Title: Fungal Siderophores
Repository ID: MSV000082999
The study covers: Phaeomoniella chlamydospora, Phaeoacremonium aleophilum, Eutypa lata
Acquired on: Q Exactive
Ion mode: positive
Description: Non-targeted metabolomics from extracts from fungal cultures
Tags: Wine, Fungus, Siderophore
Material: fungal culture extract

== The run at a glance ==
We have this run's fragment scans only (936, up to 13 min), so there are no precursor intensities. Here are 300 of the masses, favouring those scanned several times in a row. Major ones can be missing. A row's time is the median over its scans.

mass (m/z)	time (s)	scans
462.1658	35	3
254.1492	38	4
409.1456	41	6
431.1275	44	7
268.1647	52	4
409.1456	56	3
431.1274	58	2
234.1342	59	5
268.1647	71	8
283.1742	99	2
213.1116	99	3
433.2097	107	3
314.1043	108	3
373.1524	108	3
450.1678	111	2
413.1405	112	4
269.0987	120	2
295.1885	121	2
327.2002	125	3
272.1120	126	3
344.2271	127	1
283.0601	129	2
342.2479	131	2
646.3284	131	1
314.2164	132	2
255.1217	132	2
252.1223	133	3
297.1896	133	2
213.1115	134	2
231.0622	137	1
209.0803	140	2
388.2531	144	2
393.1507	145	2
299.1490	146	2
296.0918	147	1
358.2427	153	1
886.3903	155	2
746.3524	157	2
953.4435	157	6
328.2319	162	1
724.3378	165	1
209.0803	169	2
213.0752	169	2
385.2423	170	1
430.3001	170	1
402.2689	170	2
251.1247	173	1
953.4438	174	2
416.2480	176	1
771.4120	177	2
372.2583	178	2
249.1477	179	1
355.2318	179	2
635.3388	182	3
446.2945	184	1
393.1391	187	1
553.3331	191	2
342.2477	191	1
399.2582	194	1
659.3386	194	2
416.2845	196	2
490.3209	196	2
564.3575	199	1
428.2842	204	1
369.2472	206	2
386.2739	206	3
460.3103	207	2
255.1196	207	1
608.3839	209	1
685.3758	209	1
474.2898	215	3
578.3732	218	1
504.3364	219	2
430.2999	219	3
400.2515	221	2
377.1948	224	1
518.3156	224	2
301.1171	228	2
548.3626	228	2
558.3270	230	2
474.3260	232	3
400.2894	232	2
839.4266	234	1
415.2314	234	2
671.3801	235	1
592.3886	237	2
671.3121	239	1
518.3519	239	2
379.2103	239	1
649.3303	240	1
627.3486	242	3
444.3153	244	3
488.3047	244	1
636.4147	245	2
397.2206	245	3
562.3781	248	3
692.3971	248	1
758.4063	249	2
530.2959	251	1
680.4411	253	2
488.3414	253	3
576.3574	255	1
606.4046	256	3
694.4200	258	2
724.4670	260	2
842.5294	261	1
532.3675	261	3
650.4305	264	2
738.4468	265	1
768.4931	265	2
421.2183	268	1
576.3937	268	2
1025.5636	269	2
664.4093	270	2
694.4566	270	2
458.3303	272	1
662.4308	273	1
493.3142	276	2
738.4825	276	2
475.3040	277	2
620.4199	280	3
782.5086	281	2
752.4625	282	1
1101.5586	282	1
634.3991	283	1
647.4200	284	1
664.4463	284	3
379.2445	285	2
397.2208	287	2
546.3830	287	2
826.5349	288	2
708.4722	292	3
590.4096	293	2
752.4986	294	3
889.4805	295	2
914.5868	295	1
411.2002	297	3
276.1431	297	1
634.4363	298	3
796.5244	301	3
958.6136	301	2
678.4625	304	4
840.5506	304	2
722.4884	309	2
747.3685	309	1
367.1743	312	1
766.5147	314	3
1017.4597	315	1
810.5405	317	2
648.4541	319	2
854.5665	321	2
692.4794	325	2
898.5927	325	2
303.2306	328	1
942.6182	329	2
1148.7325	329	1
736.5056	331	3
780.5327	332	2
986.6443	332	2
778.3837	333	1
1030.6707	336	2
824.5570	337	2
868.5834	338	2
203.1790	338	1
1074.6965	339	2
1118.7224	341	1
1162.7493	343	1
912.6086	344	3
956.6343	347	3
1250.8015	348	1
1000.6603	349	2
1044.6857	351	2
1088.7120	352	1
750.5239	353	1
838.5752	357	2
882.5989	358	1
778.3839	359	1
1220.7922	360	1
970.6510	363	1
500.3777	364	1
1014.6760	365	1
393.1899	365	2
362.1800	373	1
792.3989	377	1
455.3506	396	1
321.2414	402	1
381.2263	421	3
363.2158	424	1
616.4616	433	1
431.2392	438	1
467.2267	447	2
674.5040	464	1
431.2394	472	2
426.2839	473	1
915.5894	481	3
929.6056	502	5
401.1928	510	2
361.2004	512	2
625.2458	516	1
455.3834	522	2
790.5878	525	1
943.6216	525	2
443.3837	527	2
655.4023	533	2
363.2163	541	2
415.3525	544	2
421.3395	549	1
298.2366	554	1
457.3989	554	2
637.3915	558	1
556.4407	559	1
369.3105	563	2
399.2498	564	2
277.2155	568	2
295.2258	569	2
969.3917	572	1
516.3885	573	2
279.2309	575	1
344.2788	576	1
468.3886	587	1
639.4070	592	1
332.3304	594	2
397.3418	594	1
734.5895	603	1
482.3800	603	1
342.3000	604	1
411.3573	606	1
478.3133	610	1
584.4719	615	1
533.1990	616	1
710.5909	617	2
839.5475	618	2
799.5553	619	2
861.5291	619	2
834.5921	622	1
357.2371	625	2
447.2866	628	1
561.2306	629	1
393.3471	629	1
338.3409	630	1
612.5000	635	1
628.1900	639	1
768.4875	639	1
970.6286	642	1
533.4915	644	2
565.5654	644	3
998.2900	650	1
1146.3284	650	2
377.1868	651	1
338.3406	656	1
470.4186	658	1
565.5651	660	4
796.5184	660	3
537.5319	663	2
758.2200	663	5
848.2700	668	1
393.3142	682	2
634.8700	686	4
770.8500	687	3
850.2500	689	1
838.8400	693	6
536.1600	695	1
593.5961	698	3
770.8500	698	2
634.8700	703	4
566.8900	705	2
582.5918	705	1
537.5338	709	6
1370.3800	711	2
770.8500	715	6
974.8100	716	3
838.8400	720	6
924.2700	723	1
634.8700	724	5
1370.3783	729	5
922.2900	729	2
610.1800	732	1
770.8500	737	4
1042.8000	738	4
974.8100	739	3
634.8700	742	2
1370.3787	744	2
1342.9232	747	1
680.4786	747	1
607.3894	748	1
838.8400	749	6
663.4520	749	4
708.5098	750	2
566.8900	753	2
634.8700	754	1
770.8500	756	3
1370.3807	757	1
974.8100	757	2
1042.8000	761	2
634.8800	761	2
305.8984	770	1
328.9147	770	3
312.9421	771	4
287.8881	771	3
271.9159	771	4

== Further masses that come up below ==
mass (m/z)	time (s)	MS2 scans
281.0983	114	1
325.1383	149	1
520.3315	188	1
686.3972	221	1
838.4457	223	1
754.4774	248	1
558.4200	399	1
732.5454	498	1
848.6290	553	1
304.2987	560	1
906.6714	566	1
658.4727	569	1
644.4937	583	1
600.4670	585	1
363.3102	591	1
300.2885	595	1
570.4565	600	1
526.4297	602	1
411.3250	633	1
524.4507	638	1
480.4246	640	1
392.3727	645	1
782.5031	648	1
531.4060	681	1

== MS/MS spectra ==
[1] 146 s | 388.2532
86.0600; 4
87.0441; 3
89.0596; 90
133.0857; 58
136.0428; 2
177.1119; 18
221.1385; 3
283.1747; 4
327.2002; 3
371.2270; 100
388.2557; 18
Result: [M+NH4]+ of C16H34O9: Octaethylene glycol, OCCOCCOCCOCCOCCOCCOCCOCCO. (p = 0.92). Class: Organooxygen compounds.
Ranked candidates for C16H34O9 [M+NH4]+: Octaethylene glycol, OCCOCCOCCOCCOCCOCCOCCOCCO, p=92%; not listed, p=8%
Peaks: 89.0596: C4H9O2+ from *CCOCCO; 133.0857: C6H13O3+ from *CCOCCOCCO; 177.1119: C8H17O4+ from *CCOCCOCCOCCO; 283.1747: C12H27O7+ from *OCCOCCOCCOCCOCCOCCO; 371.2270: C16H35O9+; 388.2557: precursor

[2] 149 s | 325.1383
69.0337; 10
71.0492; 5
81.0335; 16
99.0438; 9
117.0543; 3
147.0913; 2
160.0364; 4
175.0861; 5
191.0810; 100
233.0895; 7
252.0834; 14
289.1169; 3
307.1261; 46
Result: Likely Quinoxalinedione + 2Methyl +, Cc1cc2[nH]c(=O)c(=O)n(CC(O)C(O)C(O)CO)c2cc1C (C15H20N2O6, [M+H]+). (p = 0.84). Class: Diazanaphthalenes.
Ranked candidates for C15H20N2O6 [M+H]+: Quinoxalinedione + 2Methyl +, Cc1cc2[nH]c(=O)c(=O)n(CC(O)C(O)C(O)CO)c2cc1C, p=84%; not listed, p=16%
Peaks: 69.0337: C4H5O+; 71.0492: C4H7O+; 81.0335: C5H5O+; 99.0438: C5H7O2+; 175.0861: C10H11N2O+; 191.0810: C10H11N2O2+ from *n1c(=O)c(=O)[nH]c2cc(C)c(C)cc21

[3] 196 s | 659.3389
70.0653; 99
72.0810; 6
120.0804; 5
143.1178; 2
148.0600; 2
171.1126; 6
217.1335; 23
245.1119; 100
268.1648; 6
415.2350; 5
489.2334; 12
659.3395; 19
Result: Likely CC(NC(=O)C(N)C(C)C)C(=O)N1CCCC1C(=O)NC(Cc1ccccc1)C(=O)N1CCCC1C(=O)NC(CCC(=O)O)C(=O)O or a close isomer (C32H46N6O9, [M+H]+). (p = 0.74). Class: Carboxylic acids and derivatives.
Peaks: 70.0653: C4H8N+; 72.0810: C4H10N+; 120.0804: C8H10N+; 171.1126: C8H15N2O2+; 217.1335: C13H17N2O+; 245.1119: C10H17N2O5+; 268.1648: C13H22N3O3+; 489.2334: C24H33N4O7+; 659.3395: precursor

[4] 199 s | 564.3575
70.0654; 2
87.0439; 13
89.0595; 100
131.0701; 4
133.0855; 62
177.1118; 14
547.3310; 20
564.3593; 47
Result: dodecaethylene glycol, C24H50O13, [M+NH4]+, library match (level 2). SMILES O(CCOCCOCCO)CCOCCOCCOCCOCCOCCOCCOCCOCCO.
Peaks: 87.0439: C4H7O2+; 89.0595: C4H9O2+ from *CCOCCO; 131.0701: C6H11O3+; 133.0855: C6H13O3+ from *CCOCCOCCO; 177.1118: C8H17O4+ from *CCOCCOCCOCCO; 547.3310: C24H51O13+; 564.3593: precursor

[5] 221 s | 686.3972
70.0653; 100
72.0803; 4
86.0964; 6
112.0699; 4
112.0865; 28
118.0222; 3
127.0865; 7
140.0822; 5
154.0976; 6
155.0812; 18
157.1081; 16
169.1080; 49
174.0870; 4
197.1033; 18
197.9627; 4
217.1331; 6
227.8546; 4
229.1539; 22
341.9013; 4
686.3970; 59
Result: Tentatively CCC(C)C(NC(=O)C1CCCN1C(=O)C(Cc1ccccc1)NC(=O)C1CCCN1C(=O)CNC(=O)C(N)CCCNC(=N)N)C(=O)O or a related isomer (C33H51N9O7, [M+H]+). (p = 0.59). Class: Polypeptides.
Peaks: 70.0653: C4H8N+; 72.0803: C4H10N+; 86.0964: C5H12N+; 112.0865: C5H10N3+; 127.0865: C6H11N2O+; 140.0822: C6H10N3O+; 154.0976: C7H12N3O+; 155.0812: C7H11N2O2+; 157.1081: C6H13N4O+; 169.1080: C7H13N4O+; 197.1033: C8H13N4O2+; 217.1331: C13H17N2O+; 229.1539: C11H21N2O3+; 686.3970: precursor

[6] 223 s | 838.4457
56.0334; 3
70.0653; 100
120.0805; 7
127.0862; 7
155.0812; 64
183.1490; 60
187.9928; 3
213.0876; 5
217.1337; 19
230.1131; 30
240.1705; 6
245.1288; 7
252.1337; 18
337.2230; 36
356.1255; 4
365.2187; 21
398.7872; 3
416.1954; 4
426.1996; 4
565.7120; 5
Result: Tentatively CCC(C)C(NC(=O)C1CCCN1C(=O)CNC(=O)C1CCCN1C(=O)C(Cc1ccccc1)NC(=O)C1CCCN1)C(=O)N1CCCC1C(=O)NC(CC(N)=O)C(=O)O or a related isomer (C41H59N9O10, [M+H]+). (p = 0.51). Class: Peptidomimetics.
Ranked candidates for C41H59N9O10 [M+H]+: CCC(C)C(NC(=O)C1CCCN1C(=O)CNC(=O)C1CCCN1C(=O)C(Cc1ccccc1)NC(=O)C1CCCN1)C(=O)N1CCCC1C(=O)NC(CC(N)=O)C(=O)O, p=42%; CC(C)CC(NC(=O)C1CCCN1C(=O)CNC(=O)C1CCCN1C(=O)C(Cc1ccccc1)NC(=O)C1CCCN1)C(=O)N1CCCC1C(=O)NC(CC(N)=O)C(=O)O (in silico), p=3%; not listed, p=55%
Peaks: 70.0653: C4H8N+; 120.0805: C8H10N+; 127.0862: C6H11N2O+; 155.0812: C7H11N2O2+; 183.1490: C10H19N2O+; 213.0876: C10H9N6+; 217.1337: C13H17N2O+; 230.1131: C9H16N3O4+; 240.1705: C12H22N3O2+; 245.1288: C14H17N2O2+; 252.1337: C12H18N3O3+; 337.2230: C17H29N4O3+; 365.2187: C19H25N8+; 416.1954: C25H26N3O3+

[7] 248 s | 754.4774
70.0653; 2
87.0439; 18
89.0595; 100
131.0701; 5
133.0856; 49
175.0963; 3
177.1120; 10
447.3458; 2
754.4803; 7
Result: Tentatively OCCCOCCOCCOCCOCCOCCOCCOCCOCCOCCOCCOCCOCCOCCOCCOCCO or a related isomer (C33H68O17, [M+NH4]+). (p = 0.51).
Peaks: 87.0439: C4H7O2+; 89.0595: C4H9O2+; 131.0701: C6H11O3+; 133.0856: C6H13O3+; 177.1120: C8H17O4+; 754.4803: precursor

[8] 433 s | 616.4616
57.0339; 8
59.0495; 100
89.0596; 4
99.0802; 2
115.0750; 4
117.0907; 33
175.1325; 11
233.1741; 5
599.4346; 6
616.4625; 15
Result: Likely PPG (10), CC(O)COC(C)COC(C)COC(C)COC(C)COC(C)COC(C)COC(C)COC(C)COC(C)CO (C30H62O11, [M+NH4]+). (p = 0.81).
Ranked candidates for C30H62O11 [M+NH4]+: PPG (10), CC(O)COC(C)COC(C)COC(C)COC(C)COC(C)COC(C)COC(C)COC(C)COC(C)CO, p=81%; CC(O)COC(C)COC(C)COC(C)COC(C)COCC(C)OCC(C)OCC(C)OCC(C)OCC(C)O, p=6%; not listed, p=13%
Peaks: 57.0339: C3H5O+; 59.0495: C3H7O+; 89.0596: C4H9O2+ from *COC(C)CO; 117.0907: C6H13O2+; 175.1325: C9H19O3+; 233.1741: C12H25O4+; 599.4346: C30H63O11+; 616.4625: precursor

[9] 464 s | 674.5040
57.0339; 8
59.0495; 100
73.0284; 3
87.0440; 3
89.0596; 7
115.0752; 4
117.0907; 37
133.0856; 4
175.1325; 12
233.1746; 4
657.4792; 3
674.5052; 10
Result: [M+NH4]+ of C33H68O12: PPG (11), CC(O)COC(C)COC(C)COC(C)COC(C)COC(C)COC(C)COC(C)COC(C)COC(C)COC(C)CO. (p = 0.94). Class: Organooxygen compounds.
Ranked candidates for C33H68O12 [M+NH4]+: PPG (11), CC(O)COC(C)COC(C)COC(C)COC(C)COC(C)COC(C)COC(C)COC(C)COC(C)COC(C)CO, p=94%; not listed, p=6%
Peaks: 57.0339: C3H5O+; 59.0495: C3H7O+; 89.0596: C4H9O2+ from *COC(C)CO; 115.0752: C6H11O2+; 117.0907: C6H13O2+; 175.1325: C9H19O3+; 674.5052: precursor

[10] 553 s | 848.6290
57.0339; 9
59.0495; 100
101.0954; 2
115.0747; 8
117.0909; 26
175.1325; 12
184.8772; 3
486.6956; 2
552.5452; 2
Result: Likely CC(O)COC(C)COC(C)COC(C)COC(C)COC(C)COC(C)COC(C)COC(C)COC(C)COC(C)COC(C)COC(C)COC(C)CO (C42H86O15, [M+NH4]+). (p = 0.79).
Ranked candidates for C42H86O15 [M+NH4]+: CC(O)COC(C)COC(C)COC(C)COC(C)COC(C)COC(C)COC(C)COC(C)COC(C)COC(C)COC(C)COC(C)COC(C)CO, p=79%; not listed, p=21%
Peaks: 57.0339: C3H5O+; 59.0495: C3H7O+; 115.0747: C6H11O2+; 117.0909: C6H13O2+; 175.1325: C9H19O3+

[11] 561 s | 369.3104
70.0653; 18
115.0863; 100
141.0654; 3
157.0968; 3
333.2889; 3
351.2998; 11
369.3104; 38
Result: Tentatively 3-hydroxyhexadecanoyl ornithine, CCCCCCCCCCCCCC(O)CC(=O)NC(CCCN)C(=O)O or a related isomer (C21H42N2O4, [M+H-H2O]+). (p = 0.66). Class: Carboxylic acids and derivatives.
Ranked candidates: 3-hydroxyhexadecanoyl ornithine, CCCCCCCCCCCCCC(O)CC(=O)NC(CCCN)C(=O)O as [M+H-H2O]+, p=6%; 3-hydroxy-N-[(3R)-2-oxopiperidin-3-yl]hexadecanamide, CCCCCCCCCCCCCC(O)CC(=O)NC1CCCNC1=O as [M+H]+, p=5%; not listed, p=89%
Peaks: 70.0653: C4H8N+; 115.0863: C5H11N2O+; 351.2998: C21H39N2O2+; 369.3104: precursor

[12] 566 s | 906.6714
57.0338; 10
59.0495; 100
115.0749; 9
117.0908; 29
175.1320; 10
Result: Likely CC(O)COC(C)COC(C)COC(C)COC(C)COC(C)COC(C)COC(C)COC(C)COC(C)COC(C)COC(C)COC(C)COC(C)COC(C)CO (C45H92O16, [M+NH4]+). (p = 0.78). Class: Organooxygen compounds.
Ranked candidates for C45H92O16 [M+NH4]+: CC(O)COC(C)COC(C)COC(C)COC(C)COC(C)COC(C)COC(C)COC(C)COC(C)COC(C)COC(C)COC(C)COC(C)COC(C)CO, p=78%; not listed, p=22%
Peaks: 57.0338: C3H5O+; 59.0495: C3H7O+; 115.0749: C6H11O2+; 117.0908: C6H13O2+; 175.1320: C9H19O3+

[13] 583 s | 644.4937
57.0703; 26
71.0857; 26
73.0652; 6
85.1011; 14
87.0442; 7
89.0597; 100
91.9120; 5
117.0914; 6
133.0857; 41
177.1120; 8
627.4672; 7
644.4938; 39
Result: Tentatively CCCCCCCCCCCCOCCOCCOCCOCCOCCOCCOCCOCCOCCOCCO or a related isomer (C32H66O11, [M+NH4]+). (p = 0.53).
Peaks: 57.0703: C4H9+; 71.0857: C5H11+; 73.0652: C4H9O+; 85.1011: C6H13+; 87.0442: C4H7O2+; 89.0597: C4H9O2+; 117.0914: C6H13O2+; 133.0857: C6H13O3+; 177.1120: C8H17O4+; 627.4672: C32H67O11+; 644.4938: precursor

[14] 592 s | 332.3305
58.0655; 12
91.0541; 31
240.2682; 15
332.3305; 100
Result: Benzyl-dimethyl-tetradecylammonium, CCCCCCCCCCCCCC[N+](C)(C)Cc1ccccc1 or a close isomer (C23H42N, [M]+). (p = 0.97). Class: Benzene and substituted derivatives.
Peaks: 58.0655: C3H8N+; 91.0541: C7H7+; 240.2682: C16H34N+; 332.3305: precursor

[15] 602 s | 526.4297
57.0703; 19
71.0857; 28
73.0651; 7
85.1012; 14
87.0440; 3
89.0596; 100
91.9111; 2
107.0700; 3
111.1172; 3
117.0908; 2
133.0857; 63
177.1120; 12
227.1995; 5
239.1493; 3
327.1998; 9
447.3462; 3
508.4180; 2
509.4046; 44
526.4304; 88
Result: Tentatively CCCCCCCCCCCCCOCCOCCOCCOCCOCCOCCOCCO or a related isomer (C27H56O8, [M+NH4]+). (p = 0.68). Class: Organooxygen compounds.
Peaks: 57.0703: C4H9+; 71.0857: C5H11+; 73.0651: C4H9O+; 85.1012: C6H13+; 227.1995: C14H27O2+; 327.1998: C14H31O8+; 509.4046: C27H57O8+; 526.4304: precursor

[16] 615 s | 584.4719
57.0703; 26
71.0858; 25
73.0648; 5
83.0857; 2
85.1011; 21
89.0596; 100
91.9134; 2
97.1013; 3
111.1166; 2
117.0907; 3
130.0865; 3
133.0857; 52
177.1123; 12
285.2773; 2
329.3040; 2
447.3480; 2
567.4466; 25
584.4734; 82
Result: Tentatively CCCCCCCCCCCCCCOCCOCCOCCOCCOCCOCCOCCOCCO or a related isomer (C30H62O9, [M+NH4]+). (p = 0.59). Class: Organooxygen compounds.
Peaks: 57.0703: C4H9+; 71.0858: C5H11+; 73.0648: C4H9O+; 85.1011: C6H13+; 89.0596: C4H9O2+; 133.0857: C6H13O3+; 177.1123: C8H17O4+; 567.4466: C30H63O9+; 584.4734: precursor

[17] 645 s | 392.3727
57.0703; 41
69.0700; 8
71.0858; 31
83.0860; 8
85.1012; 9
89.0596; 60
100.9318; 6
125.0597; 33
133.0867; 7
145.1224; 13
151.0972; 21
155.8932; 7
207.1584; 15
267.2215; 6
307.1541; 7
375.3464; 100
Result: Tentatively 1-[2-[2-(2-butoxyethoxy)ethoxy]ethoxy]dodecane, CCCCCCCCCCCCOCCOCCOCCOCCCC or a related isomer (C22H46O4, [M+NH4]+). (p = 0.64). Class: Organooxygen compounds.
Peaks: 57.0703: C4H9+; 69.0700: C5H9+; 71.0858: C5H11+; 83.0860: C6H11+; 85.1012: C6H13+; 145.1224: C8H17O2+; 207.1584: C10H23O4+; 375.3464: C22H47O4+

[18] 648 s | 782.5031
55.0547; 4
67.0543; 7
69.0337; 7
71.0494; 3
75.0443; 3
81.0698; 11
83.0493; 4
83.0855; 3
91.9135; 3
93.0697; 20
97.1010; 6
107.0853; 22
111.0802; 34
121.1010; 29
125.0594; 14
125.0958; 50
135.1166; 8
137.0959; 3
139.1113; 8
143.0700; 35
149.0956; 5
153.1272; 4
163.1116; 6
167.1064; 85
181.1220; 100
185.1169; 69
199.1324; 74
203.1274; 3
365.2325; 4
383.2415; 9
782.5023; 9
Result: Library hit: Dinactin; C42H68O12; [M+NH4]+; CCC1CC2CCC(O2)C(C)C(=O)OC(C)CC2CCC(O2)C(C)C(=O)OC(CC)CC2CCC(O2)C(C)C(=O)OC(C)CC2CCC(O2)C(C)C(=O)O1.
Peaks: 55.0547: C4H7+; 67.0543: C5H7+; 69.0337: C4H5O+; 71.0494: C4H7O+; 81.0698: C6H9+; 83.0493: C5H7O+; 83.0855: C6H11+; 93.0697: C7H9+; 97.1010: C7H13+; 107.0853: C8H11+; 111.0802: C7H11O+; 121.1010: C9H13+; 125.0594: C7H9O2+; 125.0958: C8H13O+; 139.1113: C9H15O+; 143.0700: C7H11O3+; 163.1116: C11H15O+; 167.1064: C10H15O2+; 181.1220: C11H17O2+; 185.1169: C10H17O3+; 199.1324: C11H19O3+; 203.1274: C10H19O4+; 365.2325: C21H33O5+; 383.2415: C21H35O6+; 782.5023: precursor

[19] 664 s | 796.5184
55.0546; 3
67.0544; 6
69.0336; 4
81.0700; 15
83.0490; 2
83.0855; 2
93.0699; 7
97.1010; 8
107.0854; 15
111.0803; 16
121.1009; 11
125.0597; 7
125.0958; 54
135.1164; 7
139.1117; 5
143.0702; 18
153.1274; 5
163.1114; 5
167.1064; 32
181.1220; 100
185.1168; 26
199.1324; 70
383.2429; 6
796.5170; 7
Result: Putatively Trinactin (C43H70O12, [M+NH4]+): CCC1CC2CCC(O2)C(C)C(=O)OC(CC)CC2CCC(O2)C(C)C(=O)OC(CC)CC2CCC(O2)C(C)C(=O)OC(C)CC2CCC(O2)C(C)C(=O)O1.
Peaks: 55.0546: C4H7+; 67.0544: C5H7+; 69.0336: C4H5O+; 81.0700: C6H9+; 83.0490: C5H7O+; 83.0855: C6H11+; 93.0699: C7H9+; 97.1010: C7H13+; 107.0854: C8H11+; 111.0803: C7H11O+; 121.1009: C9H13+; 125.0597: C7H9O2+; 125.0958: C8H13O+; 135.1164: C10H15+; 139.1117: C9H15O+; 143.0702: C7H11O3+; 153.1274: C10H17O+; 163.1114: C11H15O+; 167.1064: C10H15O2+; 181.1220: C11H17O2+; 185.1168: C10H17O3+; 199.1324: C11H19O3+; 383.2429: C21H35O6+; 796.5170: precursor

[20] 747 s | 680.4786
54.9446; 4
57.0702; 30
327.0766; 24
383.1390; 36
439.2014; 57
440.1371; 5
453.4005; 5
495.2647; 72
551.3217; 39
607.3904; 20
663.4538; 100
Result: Likely Tris(2,4-di-tert-butylphenyl)phosphate, CC(C)(C)c1ccc(OP(=O)(Oc2ccc(C(C)(C)C)cc2C(C)(C)C)Oc2ccc(C(C)(C)C)cc2C(C)(C)C)c(C(C)(C)C)c1 (C42H63O4P, [M+NH4]+). (p = 0.83). Class: Organic phosphoric acids and derivatives.
Ranked candidates for C42H63O4P [M+NH4]+: Tris(2,4-di-tert-butylphenyl)phosphate, CC(C)(C)c1ccc(OP(=O)(Oc2ccc(C(C)(C)C)cc2C(C)(C)C)Oc2ccc(C(C)(C)C)cc2C(C)(C)C)c(C(C)(C)C)c1, p=83%; not listed, p=17%
Peaks: 57.0702: C4H9+ from *C(C)(C)C; 327.0766: C18H16O4P+; 383.1390: C22H24O4P+; 439.2014: C26H32O4P+; 495.2647: C30H40O4P+; 607.3904: C38H56O4P+; 663.4538: C42H64O4P+

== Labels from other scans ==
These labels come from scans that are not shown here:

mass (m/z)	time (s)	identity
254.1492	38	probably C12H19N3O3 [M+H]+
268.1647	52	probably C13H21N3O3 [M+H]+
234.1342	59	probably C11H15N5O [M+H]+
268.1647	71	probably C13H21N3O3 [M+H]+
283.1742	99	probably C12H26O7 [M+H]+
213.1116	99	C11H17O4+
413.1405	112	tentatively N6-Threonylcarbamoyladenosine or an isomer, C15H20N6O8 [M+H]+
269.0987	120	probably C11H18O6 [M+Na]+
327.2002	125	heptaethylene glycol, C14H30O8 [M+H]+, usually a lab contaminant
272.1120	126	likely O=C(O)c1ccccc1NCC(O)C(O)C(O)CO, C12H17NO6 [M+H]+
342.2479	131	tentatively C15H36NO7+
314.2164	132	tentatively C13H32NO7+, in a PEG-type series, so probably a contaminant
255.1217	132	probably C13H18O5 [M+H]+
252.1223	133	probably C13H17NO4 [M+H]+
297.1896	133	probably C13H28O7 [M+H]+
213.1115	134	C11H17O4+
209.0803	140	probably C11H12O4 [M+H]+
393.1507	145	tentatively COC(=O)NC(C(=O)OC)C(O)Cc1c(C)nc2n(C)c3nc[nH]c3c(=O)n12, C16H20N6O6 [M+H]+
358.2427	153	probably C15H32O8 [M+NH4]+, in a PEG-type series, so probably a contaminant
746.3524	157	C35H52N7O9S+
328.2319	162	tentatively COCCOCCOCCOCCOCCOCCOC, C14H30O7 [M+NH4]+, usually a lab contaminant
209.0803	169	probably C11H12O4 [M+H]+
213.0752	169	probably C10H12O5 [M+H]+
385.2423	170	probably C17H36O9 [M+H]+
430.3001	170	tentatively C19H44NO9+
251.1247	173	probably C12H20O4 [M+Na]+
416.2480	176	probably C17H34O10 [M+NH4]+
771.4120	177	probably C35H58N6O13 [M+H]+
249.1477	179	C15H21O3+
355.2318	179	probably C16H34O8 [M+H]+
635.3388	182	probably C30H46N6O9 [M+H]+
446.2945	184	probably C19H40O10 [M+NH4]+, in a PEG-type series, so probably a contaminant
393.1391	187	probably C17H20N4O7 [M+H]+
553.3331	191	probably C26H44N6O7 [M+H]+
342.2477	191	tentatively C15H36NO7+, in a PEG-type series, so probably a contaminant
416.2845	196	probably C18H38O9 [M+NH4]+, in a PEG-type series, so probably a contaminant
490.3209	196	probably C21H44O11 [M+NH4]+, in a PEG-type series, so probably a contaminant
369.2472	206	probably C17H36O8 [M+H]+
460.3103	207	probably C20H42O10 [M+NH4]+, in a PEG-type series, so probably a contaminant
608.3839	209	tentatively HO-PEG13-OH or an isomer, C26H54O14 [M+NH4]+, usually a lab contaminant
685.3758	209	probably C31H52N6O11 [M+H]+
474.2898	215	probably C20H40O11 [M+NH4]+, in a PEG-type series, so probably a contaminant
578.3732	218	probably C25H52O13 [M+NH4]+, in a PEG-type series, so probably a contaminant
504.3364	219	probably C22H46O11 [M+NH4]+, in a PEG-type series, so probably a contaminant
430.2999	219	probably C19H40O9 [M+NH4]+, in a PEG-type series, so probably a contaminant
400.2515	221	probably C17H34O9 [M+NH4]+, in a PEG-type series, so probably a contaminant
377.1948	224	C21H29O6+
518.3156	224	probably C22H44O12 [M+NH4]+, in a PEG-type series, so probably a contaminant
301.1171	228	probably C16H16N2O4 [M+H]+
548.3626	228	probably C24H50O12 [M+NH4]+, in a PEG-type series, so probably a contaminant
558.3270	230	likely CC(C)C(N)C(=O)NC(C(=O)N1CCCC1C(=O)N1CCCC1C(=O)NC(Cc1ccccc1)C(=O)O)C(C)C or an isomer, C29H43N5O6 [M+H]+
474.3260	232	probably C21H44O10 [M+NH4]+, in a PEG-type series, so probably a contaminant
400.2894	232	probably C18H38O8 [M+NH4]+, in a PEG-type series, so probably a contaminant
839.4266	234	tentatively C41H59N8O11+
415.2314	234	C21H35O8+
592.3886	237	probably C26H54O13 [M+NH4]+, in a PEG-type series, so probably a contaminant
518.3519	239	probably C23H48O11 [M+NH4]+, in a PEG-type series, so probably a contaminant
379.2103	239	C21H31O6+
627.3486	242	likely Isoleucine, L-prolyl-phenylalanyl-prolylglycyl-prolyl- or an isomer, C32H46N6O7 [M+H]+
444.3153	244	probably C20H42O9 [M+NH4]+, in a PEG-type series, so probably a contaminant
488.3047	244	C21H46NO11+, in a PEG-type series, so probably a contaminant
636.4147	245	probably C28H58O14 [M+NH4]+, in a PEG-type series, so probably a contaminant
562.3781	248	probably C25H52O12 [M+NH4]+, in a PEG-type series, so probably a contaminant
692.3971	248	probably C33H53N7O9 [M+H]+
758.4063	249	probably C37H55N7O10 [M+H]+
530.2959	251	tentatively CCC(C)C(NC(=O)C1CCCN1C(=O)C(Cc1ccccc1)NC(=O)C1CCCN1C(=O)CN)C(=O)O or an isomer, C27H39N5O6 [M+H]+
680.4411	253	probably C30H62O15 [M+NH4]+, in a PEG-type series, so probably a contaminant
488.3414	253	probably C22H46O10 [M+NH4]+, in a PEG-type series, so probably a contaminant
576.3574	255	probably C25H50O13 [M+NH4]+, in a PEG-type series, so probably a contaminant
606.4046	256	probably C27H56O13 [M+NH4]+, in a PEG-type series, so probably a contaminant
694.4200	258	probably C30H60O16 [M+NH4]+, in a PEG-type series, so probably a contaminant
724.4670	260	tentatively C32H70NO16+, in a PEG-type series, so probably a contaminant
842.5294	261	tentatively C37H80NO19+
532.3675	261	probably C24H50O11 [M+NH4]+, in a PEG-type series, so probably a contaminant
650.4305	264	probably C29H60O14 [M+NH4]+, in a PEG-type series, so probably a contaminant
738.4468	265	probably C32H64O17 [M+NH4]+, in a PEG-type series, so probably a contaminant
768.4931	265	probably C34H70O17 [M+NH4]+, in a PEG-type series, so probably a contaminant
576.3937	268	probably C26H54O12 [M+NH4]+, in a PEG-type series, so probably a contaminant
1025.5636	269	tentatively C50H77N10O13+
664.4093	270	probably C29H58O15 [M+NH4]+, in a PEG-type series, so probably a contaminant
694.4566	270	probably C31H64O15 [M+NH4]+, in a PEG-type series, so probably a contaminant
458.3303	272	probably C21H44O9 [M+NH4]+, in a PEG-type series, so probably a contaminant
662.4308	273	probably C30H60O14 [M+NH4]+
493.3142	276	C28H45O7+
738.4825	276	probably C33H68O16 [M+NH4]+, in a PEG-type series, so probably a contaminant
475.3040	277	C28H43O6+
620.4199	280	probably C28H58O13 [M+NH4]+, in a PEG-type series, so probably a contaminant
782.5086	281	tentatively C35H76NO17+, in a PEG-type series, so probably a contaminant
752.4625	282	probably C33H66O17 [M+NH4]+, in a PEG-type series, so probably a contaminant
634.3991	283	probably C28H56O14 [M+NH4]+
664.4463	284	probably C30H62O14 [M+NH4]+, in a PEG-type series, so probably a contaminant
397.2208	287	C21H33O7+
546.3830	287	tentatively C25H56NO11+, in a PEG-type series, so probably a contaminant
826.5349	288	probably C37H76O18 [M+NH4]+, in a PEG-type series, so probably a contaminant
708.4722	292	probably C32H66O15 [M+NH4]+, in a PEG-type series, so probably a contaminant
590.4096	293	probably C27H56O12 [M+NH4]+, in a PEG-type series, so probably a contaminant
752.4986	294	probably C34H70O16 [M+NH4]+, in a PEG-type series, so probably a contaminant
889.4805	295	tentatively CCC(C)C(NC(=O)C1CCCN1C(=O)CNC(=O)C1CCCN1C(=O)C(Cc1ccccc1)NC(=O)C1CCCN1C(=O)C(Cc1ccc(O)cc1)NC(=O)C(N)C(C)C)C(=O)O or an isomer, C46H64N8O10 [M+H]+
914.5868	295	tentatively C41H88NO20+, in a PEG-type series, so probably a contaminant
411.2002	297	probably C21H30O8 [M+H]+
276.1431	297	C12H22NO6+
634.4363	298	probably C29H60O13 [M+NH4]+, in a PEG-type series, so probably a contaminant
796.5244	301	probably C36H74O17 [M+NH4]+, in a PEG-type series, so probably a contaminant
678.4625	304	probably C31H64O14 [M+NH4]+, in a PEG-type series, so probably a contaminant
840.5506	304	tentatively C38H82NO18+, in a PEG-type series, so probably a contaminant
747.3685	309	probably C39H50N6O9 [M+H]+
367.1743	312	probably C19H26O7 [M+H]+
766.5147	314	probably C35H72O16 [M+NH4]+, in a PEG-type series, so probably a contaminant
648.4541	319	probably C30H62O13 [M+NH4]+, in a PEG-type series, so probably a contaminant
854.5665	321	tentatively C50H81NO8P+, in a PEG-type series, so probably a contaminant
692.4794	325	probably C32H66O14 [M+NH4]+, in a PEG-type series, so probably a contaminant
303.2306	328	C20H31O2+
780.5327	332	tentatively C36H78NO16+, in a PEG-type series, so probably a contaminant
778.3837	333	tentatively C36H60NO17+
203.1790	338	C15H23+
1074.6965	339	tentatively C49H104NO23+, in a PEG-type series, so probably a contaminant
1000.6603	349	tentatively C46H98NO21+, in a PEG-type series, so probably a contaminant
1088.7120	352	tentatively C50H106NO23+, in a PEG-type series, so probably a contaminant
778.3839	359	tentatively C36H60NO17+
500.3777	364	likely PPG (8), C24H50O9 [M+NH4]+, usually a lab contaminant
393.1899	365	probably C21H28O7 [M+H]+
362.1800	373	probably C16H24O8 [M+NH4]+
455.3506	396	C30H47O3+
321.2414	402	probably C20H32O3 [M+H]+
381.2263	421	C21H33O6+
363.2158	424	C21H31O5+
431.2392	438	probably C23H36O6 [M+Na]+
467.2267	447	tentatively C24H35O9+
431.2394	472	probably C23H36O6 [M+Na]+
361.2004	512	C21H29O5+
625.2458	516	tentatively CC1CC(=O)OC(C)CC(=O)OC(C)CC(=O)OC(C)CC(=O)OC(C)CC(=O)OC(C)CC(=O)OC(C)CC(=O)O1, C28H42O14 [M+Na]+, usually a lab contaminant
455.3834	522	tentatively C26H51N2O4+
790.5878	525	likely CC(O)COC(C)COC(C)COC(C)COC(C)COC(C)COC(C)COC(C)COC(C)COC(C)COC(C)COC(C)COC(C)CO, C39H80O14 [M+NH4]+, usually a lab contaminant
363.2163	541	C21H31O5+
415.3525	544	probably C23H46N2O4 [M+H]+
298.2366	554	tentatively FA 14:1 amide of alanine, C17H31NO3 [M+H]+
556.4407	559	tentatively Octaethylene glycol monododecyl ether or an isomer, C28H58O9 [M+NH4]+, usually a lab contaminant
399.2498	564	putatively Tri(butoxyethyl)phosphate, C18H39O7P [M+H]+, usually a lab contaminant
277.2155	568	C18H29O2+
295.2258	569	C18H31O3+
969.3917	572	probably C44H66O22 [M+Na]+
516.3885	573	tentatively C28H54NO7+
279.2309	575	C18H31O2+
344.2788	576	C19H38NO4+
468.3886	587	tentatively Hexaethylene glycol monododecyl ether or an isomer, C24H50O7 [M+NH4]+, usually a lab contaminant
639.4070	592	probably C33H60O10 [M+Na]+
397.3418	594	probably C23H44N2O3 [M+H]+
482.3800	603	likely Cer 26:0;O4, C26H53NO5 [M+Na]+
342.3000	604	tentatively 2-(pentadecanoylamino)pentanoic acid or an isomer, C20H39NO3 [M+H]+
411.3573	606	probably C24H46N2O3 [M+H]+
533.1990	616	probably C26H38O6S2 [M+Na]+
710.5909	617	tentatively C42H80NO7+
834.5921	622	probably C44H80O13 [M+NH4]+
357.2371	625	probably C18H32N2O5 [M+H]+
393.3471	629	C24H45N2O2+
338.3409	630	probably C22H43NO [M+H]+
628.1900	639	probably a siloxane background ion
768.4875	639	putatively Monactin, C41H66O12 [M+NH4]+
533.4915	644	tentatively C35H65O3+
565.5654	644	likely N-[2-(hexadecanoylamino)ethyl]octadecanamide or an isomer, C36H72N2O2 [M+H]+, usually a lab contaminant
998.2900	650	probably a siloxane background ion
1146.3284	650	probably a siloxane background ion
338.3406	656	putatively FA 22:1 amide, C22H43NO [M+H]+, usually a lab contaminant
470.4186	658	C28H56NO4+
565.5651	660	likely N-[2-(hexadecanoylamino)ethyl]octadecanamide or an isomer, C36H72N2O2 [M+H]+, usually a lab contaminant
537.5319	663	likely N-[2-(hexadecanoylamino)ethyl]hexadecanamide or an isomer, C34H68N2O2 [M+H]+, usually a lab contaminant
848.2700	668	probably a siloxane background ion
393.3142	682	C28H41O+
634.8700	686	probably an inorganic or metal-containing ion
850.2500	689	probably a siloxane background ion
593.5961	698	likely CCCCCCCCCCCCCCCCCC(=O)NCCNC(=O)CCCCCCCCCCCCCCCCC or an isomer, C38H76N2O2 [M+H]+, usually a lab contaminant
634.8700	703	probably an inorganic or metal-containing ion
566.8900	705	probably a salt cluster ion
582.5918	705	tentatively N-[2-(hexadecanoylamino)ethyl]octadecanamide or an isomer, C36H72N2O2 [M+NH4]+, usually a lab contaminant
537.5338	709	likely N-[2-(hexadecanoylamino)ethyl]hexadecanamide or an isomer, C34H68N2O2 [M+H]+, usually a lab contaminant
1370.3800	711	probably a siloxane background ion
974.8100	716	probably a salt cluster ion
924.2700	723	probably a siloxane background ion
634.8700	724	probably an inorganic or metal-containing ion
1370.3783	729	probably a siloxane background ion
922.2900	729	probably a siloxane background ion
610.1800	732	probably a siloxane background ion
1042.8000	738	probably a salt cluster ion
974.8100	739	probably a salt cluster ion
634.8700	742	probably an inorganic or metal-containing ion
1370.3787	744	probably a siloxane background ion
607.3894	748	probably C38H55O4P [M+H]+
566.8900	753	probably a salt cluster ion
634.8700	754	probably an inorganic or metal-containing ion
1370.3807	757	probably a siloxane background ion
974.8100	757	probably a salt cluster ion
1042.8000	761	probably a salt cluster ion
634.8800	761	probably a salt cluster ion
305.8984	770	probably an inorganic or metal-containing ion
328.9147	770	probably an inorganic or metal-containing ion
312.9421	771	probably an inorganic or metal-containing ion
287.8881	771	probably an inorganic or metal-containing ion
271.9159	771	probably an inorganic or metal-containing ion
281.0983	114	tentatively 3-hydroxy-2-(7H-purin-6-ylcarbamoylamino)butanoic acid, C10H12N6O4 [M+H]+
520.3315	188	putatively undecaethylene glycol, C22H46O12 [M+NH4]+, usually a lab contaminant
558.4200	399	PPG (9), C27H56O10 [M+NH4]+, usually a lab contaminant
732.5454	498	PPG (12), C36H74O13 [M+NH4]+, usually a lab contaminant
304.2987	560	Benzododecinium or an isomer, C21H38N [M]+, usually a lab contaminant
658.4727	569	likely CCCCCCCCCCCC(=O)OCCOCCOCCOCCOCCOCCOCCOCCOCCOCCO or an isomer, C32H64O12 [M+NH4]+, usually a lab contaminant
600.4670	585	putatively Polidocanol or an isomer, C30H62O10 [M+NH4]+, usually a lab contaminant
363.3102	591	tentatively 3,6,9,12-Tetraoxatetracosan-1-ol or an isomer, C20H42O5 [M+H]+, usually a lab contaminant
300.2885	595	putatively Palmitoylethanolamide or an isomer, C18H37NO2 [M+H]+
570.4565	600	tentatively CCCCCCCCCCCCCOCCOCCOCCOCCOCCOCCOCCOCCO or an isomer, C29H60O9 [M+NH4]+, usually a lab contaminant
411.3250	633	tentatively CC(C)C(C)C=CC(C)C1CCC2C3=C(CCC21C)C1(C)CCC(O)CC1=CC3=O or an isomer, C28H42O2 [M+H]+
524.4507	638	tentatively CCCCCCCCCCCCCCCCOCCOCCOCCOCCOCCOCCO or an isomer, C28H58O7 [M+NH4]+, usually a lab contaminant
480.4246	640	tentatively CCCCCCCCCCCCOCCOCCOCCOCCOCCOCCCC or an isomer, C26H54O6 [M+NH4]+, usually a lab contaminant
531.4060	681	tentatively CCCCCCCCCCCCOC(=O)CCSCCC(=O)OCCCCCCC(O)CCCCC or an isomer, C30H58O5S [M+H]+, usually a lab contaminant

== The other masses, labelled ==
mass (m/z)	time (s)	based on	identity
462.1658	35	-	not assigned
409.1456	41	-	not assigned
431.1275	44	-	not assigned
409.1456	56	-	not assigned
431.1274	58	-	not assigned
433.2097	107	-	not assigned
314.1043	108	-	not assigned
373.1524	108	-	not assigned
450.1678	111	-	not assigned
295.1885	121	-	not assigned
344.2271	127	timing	probably [M+NH4]+ of the molecule that gives 327.2002 (heptaethylene glycol), usually a lab contaminant
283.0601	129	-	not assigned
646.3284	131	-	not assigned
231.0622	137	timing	probably [M+Na]+ of the molecule that gives 209.0803 (C11H12O4)
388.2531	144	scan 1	Octaethylene glycol, C16H34O9 [M+NH4]+, usually a lab contaminant
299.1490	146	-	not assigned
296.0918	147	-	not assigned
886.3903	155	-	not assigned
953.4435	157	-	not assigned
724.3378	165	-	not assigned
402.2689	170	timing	probably [M+NH4]+ of the molecule that gives 385.2423 (C17H36O9)
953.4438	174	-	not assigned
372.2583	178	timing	probably [M+NH4]+ of the molecule that gives 355.2318 (C16H34O8)
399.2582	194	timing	probably [M+H]+ of the molecule that gives 416.2845 (C18H38O9), in a PEG-type series, so probably a contaminant
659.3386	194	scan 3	likely CC(NC(=O)C(N)C(C)C)C(=O)N1CCCC1C(=O)NC(Cc1ccccc1)C(=O)N1CCCC1C(=O)NC(CCC(=O)O)C(=O)O or an isomer, C32H46N6O9 [M+H]+
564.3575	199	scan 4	putatively dodecaethylene glycol, C24H50O13 [M+NH4]+, usually a lab contaminant
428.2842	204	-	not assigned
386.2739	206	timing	probably [M+NH4]+ of the molecule that gives 369.2472 (C17H36O8)
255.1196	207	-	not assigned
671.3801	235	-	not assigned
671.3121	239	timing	probably [M+2Na-H]+ of the molecule that gives 627.3486 (C32H46N6O7)
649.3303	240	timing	probably [M+Na]+ of the molecule that gives 627.3486 (C32H46N6O7)
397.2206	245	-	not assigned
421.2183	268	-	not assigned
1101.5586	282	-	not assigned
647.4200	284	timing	probably [M+H]+ of the molecule that gives 664.4463 (C30H62O14), in a PEG-type series, so probably a contaminant
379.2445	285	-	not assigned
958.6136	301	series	probably an ethoxylated polymer, in a series 44.026 Da apart in neutral mass
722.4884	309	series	probably an ethoxylated polymer, in a series 44.026 Da apart in neutral mass
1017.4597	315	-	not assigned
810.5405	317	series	probably an ethoxylated polymer, in a series 44.026 Da apart in neutral mass
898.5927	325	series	probably an ethoxylated polymer, in a series 44.026 Da apart in neutral mass
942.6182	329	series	probably an ethoxylated polymer, in a series 44.026 Da apart in neutral mass
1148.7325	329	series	probably an ethoxylated polymer, in a series 44.026 Da apart in neutral mass
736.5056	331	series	probably an ethoxylated polymer, in a series 44.026 Da apart in neutral mass
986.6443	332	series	probably an ethoxylated polymer, in a series 44.026 Da apart in neutral mass
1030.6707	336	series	probably an ethoxylated polymer, in a series 44.026 Da apart in neutral mass
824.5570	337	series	probably an ethoxylated polymer, in a series 44.026 Da apart in neutral mass
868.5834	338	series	probably an ethoxylated polymer, in a series 44.026 Da apart in neutral mass
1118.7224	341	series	probably an ethoxylated polymer, in a series 44.026 Da apart in neutral mass
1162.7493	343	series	probably an ethoxylated polymer, in a series 44.026 Da apart in neutral mass
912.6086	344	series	probably an ethoxylated polymer, in a series 44.026 Da apart in neutral mass
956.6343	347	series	probably an ethoxylated polymer, in a series 44.026 Da apart in neutral mass
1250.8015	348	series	probably an ethoxylated polymer, in a series 44.026 Da apart in neutral mass
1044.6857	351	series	probably an ethoxylated polymer, in a series 44.026 Da apart in neutral mass
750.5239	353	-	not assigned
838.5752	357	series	probably an ethoxylated polymer, in a series 44.026 Da apart in neutral mass
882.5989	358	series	probably an ethoxylated polymer, in a series 44.026 Da apart in neutral mass
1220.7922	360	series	probably an ethoxylated polymer, in a series 44.026 Da apart in neutral mass
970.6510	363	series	probably an ethoxylated polymer, in a series 44.026 Da apart in neutral mass
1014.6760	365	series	probably an ethoxylated polymer, in a series 44.026 Da apart in neutral mass
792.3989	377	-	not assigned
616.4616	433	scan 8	likely PPG (10), C30H62O11 [M+NH4]+, usually a lab contaminant
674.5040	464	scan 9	PPG (11), C33H68O12 [M+NH4]+, usually a lab contaminant
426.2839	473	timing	probably [M+NH4]+ of the molecule that gives 431.2394 (C23H36O6)
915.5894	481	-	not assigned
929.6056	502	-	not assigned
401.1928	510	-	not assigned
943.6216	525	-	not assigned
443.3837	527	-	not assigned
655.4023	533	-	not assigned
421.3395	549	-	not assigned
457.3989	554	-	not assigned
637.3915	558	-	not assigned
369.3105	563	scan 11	tentatively 3-hydroxyhexadecanoyl ornithine or an isomer, C21H42N2O4 [M+H-H2O]+
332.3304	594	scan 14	Benzyl-dimethyl-tetradecylammonium or an isomer, C23H42N [M]+, usually a lab contaminant
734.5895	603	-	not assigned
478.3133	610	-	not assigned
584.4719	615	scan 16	tentatively CCCCCCCCCCCCCCOCCOCCOCCOCCOCCOCCOCCOCCO or an isomer, C30H62O9 [M+NH4]+, usually a lab contaminant
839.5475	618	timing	probably [M+Na]+ of the molecule that gives 834.5921 (C44H80O13)
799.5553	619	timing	probably [M+H-H2O]+ of the molecule that gives 834.5921 (C44H80O13)
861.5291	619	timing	probably [M+2Na-H]+ of the molecule that gives 834.5921 (C44H80O13)
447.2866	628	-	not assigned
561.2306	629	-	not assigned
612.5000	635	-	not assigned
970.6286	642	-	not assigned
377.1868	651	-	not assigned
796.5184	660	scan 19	putatively Trinactin, C43H70O12 [M+NH4]+
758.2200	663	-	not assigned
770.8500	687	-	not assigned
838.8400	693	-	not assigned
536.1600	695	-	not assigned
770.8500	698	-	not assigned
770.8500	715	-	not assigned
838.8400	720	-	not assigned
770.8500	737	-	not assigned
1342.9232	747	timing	probably [2M+NH4]+ of the molecule that gives 680.4786 (likely Tris(2,4-di-tert-butylphenyl)phosphate), usually a lab contaminant
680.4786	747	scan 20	likely Tris(2,4-di-tert-butylphenyl)phosphate, C42H63O4P [M+NH4]+, usually a lab contaminant
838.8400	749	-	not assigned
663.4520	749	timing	probably [M+H]+ of the molecule that gives 680.4786 (likely Tris(2,4-di-tert-butylphenyl)phosphate), usually a lab contaminant
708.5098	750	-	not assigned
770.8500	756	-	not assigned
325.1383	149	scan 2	likely Quinoxalinedione + 2Methyl +, C15H20N2O6 [M+H]+
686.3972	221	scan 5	tentatively CCC(C)C(NC(=O)C1CCCN1C(=O)C(Cc1ccccc1)NC(=O)C1CCCN1C(=O)CNC(=O)C(N)CCCNC(=N)N)C(=O)O or an isomer, C33H51N9O7 [M+H]+
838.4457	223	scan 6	tentatively CCC(C)C(NC(=O)C1CCCN1C(=O)CNC(=O)C1CCCN1C(=O)C(Cc1ccccc1)NC(=O)C1CCCN1)C(=O)N1CCCC1C(=O)NC(CC(N)=O)C(=O)O or an isomer, C41H59N9O10 [M+H]+
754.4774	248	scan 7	tentatively OCCCOCCOCCOCCOCCOCCOCCOCCOCCOCCOCCOCCOCCOCCOCCOCCO or an isomer, C33H68O17 [M+NH4]+, usually a lab contaminant
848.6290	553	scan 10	likely CC(O)COC(C)COC(C)COC(C)COC(C)COC(C)COC(C)COC(C)COC(C)COC(C)COC(C)COC(C)COC(C)COC(C)CO, C42H86O15 [M+NH4]+, usually a lab contaminant
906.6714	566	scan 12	likely CC(O)COC(C)COC(C)COC(C)COC(C)COC(C)COC(C)COC(C)COC(C)COC(C)COC(C)COC(C)COC(C)COC(C)COC(C)CO, C45H92O16 [M+NH4]+, usually a lab contaminant
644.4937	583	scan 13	tentatively CCCCCCCCCCCCOCCOCCOCCOCCOCCOCCOCCOCCOCCOCCO or an isomer, C32H66O11 [M+NH4]+, usually a lab contaminant
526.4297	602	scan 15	tentatively CCCCCCCCCCCCCOCCOCCOCCOCCOCCOCCOCCO or an isomer, C27H56O8 [M+NH4]+, usually a lab contaminant
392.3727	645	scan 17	tentatively 1-[2-[2-(2-butoxyethoxy)ethoxy]ethoxy]dodecane or an isomer, C22H46O4 [M+NH4]+, usually a lab contaminant
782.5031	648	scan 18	putatively Dinactin, C42H68O12 [M+NH4]+

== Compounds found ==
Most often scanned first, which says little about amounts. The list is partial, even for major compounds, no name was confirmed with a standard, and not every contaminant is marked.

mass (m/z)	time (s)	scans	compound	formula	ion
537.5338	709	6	likely N-[2-(hexadecanoylamino)ethyl]hexadecanamide or an isomer, usually a lab contaminant	C34H68N2O2	[M+H]+
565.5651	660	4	likely N-[2-(hexadecanoylamino)ethyl]octadecanamide or an isomer, usually a lab contaminant	C36H72N2O2	[M+H]+
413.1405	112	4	tentatively N6-Threonylcarbamoyladenosine or an isomer	C15H20N6O8	[M+H]+
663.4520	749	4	likely Tris(2,4-di-tert-butylphenyl)phosphate, usually a lab contaminant	C42H63O4P	probably [M+H]+
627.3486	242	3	likely Isoleucine, L-prolyl-phenylalanyl-prolylglycyl-prolyl- or an isomer	C32H46N6O7	[M+H]+
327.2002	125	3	heptaethylene glycol, usually a lab contaminant	C14H30O8	[M+H]+
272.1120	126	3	likely O=C(O)c1ccccc1NCC(O)C(O)C(O)CO	C12H17NO6	[M+H]+
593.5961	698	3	likely CCCCCCCCCCCCCCCCCC(=O)NCCNC(=O)CCCCCCCCCCCCCCCCC or an isomer, usually a lab contaminant	C38H76N2O2	[M+H]+
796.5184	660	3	putatively Trinactin	C43H70O12	[M+NH4]+
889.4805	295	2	tentatively CCC(C)C(NC(=O)C1CCCN1C(=O)CNC(=O)C1CCCN1C(=O)C(Cc1ccccc1)NC(=O)C1CCCN1C(=O)C(Cc1ccc(O)cc1)NC(=O)C(N)C(C)C)C(=O)O or an isomer	C46H64N8O10	[M+H]+
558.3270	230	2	likely CC(C)C(N)C(=O)NC(C(=O)N1CCCC1C(=O)N1CCCC1C(=O)NC(Cc1ccccc1)C(=O)O)C(C)C or an isomer	C29H43N5O6	[M+H]+
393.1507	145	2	tentatively COC(=O)NC(C(=O)OC)C(O)Cc1c(C)nc2n(C)c3nc[nH]c3c(=O)n12	C16H20N6O6	[M+H]+
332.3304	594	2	Benzyl-dimethyl-tetradecylammonium or an isomer, usually a lab contaminant	C23H42N	[M]+
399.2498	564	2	putatively Tri(butoxyethyl)phosphate, usually a lab contaminant	C18H39O7P	[M+H]+
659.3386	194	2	likely CC(NC(=O)C(N)C(C)C)C(=O)N1CCCC1C(=O)NC(Cc1ccccc1)C(=O)N1CCCC1C(=O)NC(CCC(=O)O)C(=O)O or an isomer	C32H46N6O9	[M+H]+
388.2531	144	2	Octaethylene glycol, usually a lab contaminant	C16H34O9	[M+NH4]+
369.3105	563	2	tentatively 3-hydroxyhexadecanoyl ornithine or an isomer	C21H42N2O4	[M+H-H2O]+
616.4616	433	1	likely PPG (10), usually a lab contaminant	C30H62O11	[M+NH4]+
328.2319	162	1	tentatively COCCOCCOCCOCCOCCOCCOC, usually a lab contaminant	C14H30O7	[M+NH4]+
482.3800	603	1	likely Cer 26:0;O4	C26H53NO5	[M+Na]+
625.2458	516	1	tentatively CC1CC(=O)OC(C)CC(=O)OC(C)CC(=O)OC(C)CC(=O)OC(C)CC(=O)OC(C)CC(=O)OC(C)CC(=O)O1, usually a lab contaminant	C28H42O14	[M+Na]+
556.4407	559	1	tentatively Octaethylene glycol monododecyl ether or an isomer, usually a lab contaminant	C28H58O9	[M+NH4]+
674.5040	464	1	PPG (11), usually a lab contaminant	C33H68O12	[M+NH4]+
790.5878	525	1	likely CC(O)COC(C)COC(C)COC(C)COC(C)COC(C)COC(C)COC(C)COC(C)COC(C)COC(C)COC(C)COC(C)CO, usually a lab contaminant	C39H80O14	[M+NH4]+
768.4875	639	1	putatively Monactin	C41H66O12	[M+NH4]+
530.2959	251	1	tentatively CCC(C)C(NC(=O)C1CCCN1C(=O)C(Cc1ccccc1)NC(=O)C1CCCN1C(=O)CN)C(=O)O or an isomer	C27H39N5O6	[M+H]+
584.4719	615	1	tentatively CCCCCCCCCCCCCCOCCOCCOCCOCCOCCOCCOCCOCCO or an isomer, usually a lab contaminant	C30H62O9	[M+NH4]+
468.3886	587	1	tentatively Hexaethylene glycol monododecyl ether or an isomer, usually a lab contaminant	C24H50O7	[M+NH4]+
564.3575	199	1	putatively dodecaethylene glycol, usually a lab contaminant	C24H50O13	[M+NH4]+
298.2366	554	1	tentatively FA 14:1 amide of alanine	C17H31NO3	[M+H]+
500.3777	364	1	likely PPG (8), usually a lab contaminant	C24H50O9	[M+NH4]+
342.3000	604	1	tentatively 2-(pentadecanoylamino)pentanoic acid or an isomer	C20H39NO3	[M+H]+
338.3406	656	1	putatively FA 22:1 amide, usually a lab contaminant	C22H43NO	[M+H]+
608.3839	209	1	tentatively HO-PEG13-OH or an isomer, usually a lab contaminant	C26H54O14	[M+NH4]+
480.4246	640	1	tentatively CCCCCCCCCCCCOCCOCCOCCOCCOCCOCCCC or an isomer, usually a lab contaminant	C26H54O6	[M+NH4]+
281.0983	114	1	tentatively 3-hydroxy-2-(7H-purin-6-ylcarbamoylamino)butanoic acid	C10H12N6O4	[M+H]+
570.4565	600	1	tentatively CCCCCCCCCCCCCOCCOCCOCCOCCOCCOCCOCCOCCO or an isomer, usually a lab contaminant	C29H60O9	[M+NH4]+
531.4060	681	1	tentatively CCCCCCCCCCCCOC(=O)CCSCCC(=O)OCCCCCCC(O)CCCCC or an isomer, usually a lab contaminant	C30H58O5S	[M+H]+
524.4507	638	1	tentatively CCCCCCCCCCCCCCCCOCCOCCOCCOCCOCCOCCO or an isomer, usually a lab contaminant	C28H58O7	[M+NH4]+
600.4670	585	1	putatively Polidocanol or an isomer, usually a lab contaminant	C30H62O10	[M+NH4]+
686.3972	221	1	tentatively CCC(C)C(NC(=O)C1CCCN1C(=O)C(Cc1ccccc1)NC(=O)C1CCCN1C(=O)CNC(=O)C(N)CCCNC(=N)N)C(=O)O or an isomer	C33H51N9O7	[M+H]+
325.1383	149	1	likely Quinoxalinedione + 2Methyl +	C15H20N2O6	[M+H]+
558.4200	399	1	PPG (9), usually a lab contaminant	C27H56O10	[M+NH4]+
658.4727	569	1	likely CCCCCCCCCCCC(=O)OCCOCCOCCOCCOCCOCCOCCOCCOCCOCCO or an isomer, usually a lab contaminant	C32H64O12	[M+NH4]+
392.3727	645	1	tentatively 1-[2-[2-(2-butoxyethoxy)ethoxy]ethoxy]dodecane or an isomer, usually a lab contaminant	C22H46O4	[M+NH4]+
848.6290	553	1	likely CC(O)COC(C)COC(C)COC(C)COC(C)COC(C)COC(C)COC(C)COC(C)COC(C)COC(C)COC(C)COC(C)COC(C)CO, usually a lab contaminant	C42H86O15	[M+NH4]+
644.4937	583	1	tentatively CCCCCCCCCCCCOCCOCCOCCOCCOCCOCCOCCOCCOCCOCCO or an isomer, usually a lab contaminant	C32H66O11	[M+NH4]+
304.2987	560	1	Benzododecinium or an isomer, usually a lab contaminant	C21H38N	[M]+
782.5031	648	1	putatively Dinactin	C42H68O12	[M+NH4]+
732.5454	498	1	PPG (12), usually a lab contaminant	C36H74O13	[M+NH4]+
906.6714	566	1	likely CC(O)COC(C)COC(C)COC(C)COC(C)COC(C)COC(C)COC(C)COC(C)COC(C)COC(C)COC(C)COC(C)COC(C)COC(C)CO, usually a lab contaminant	C45H92O16	[M+NH4]+
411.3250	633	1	tentatively CC(C)C(C)C=CC(C)C1CCC2C3=C(CCC21C)C1(C)CCC(O)CC1=CC3=O or an isomer	C28H42O2	[M+H]+
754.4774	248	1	tentatively OCCCOCCOCCOCCOCCOCCOCCOCCOCCOCCOCCOCCOCCOCCOCCOCCO or an isomer, usually a lab contaminant	C33H68O17	[M+NH4]+
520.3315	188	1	putatively undecaethylene glycol, usually a lab contaminant	C22H46O12	[M+NH4]+
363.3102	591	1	tentatively 3,6,9,12-Tetraoxatetracosan-1-ol or an isomer, usually a lab contaminant	C20H42O5	[M+H]+
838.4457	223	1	tentatively CCC(C)C(NC(=O)C1CCCN1C(=O)CNC(=O)C1CCCN1C(=O)C(Cc1ccccc1)NC(=O)C1CCCN1)C(=O)N1CCCC1C(=O)NC(CC(N)=O)C(=O)O or an isomer	C41H59N9O10	[M+H]+
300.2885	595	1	putatively Palmitoylethanolamide or an isomer	C18H37NO2	[M+H]+
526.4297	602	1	tentatively CCCCCCCCCCCCCOCCOCCOCCOCCOCCOCCOCCO or an isomer, usually a lab contaminant	C27H56O8	[M+NH4]+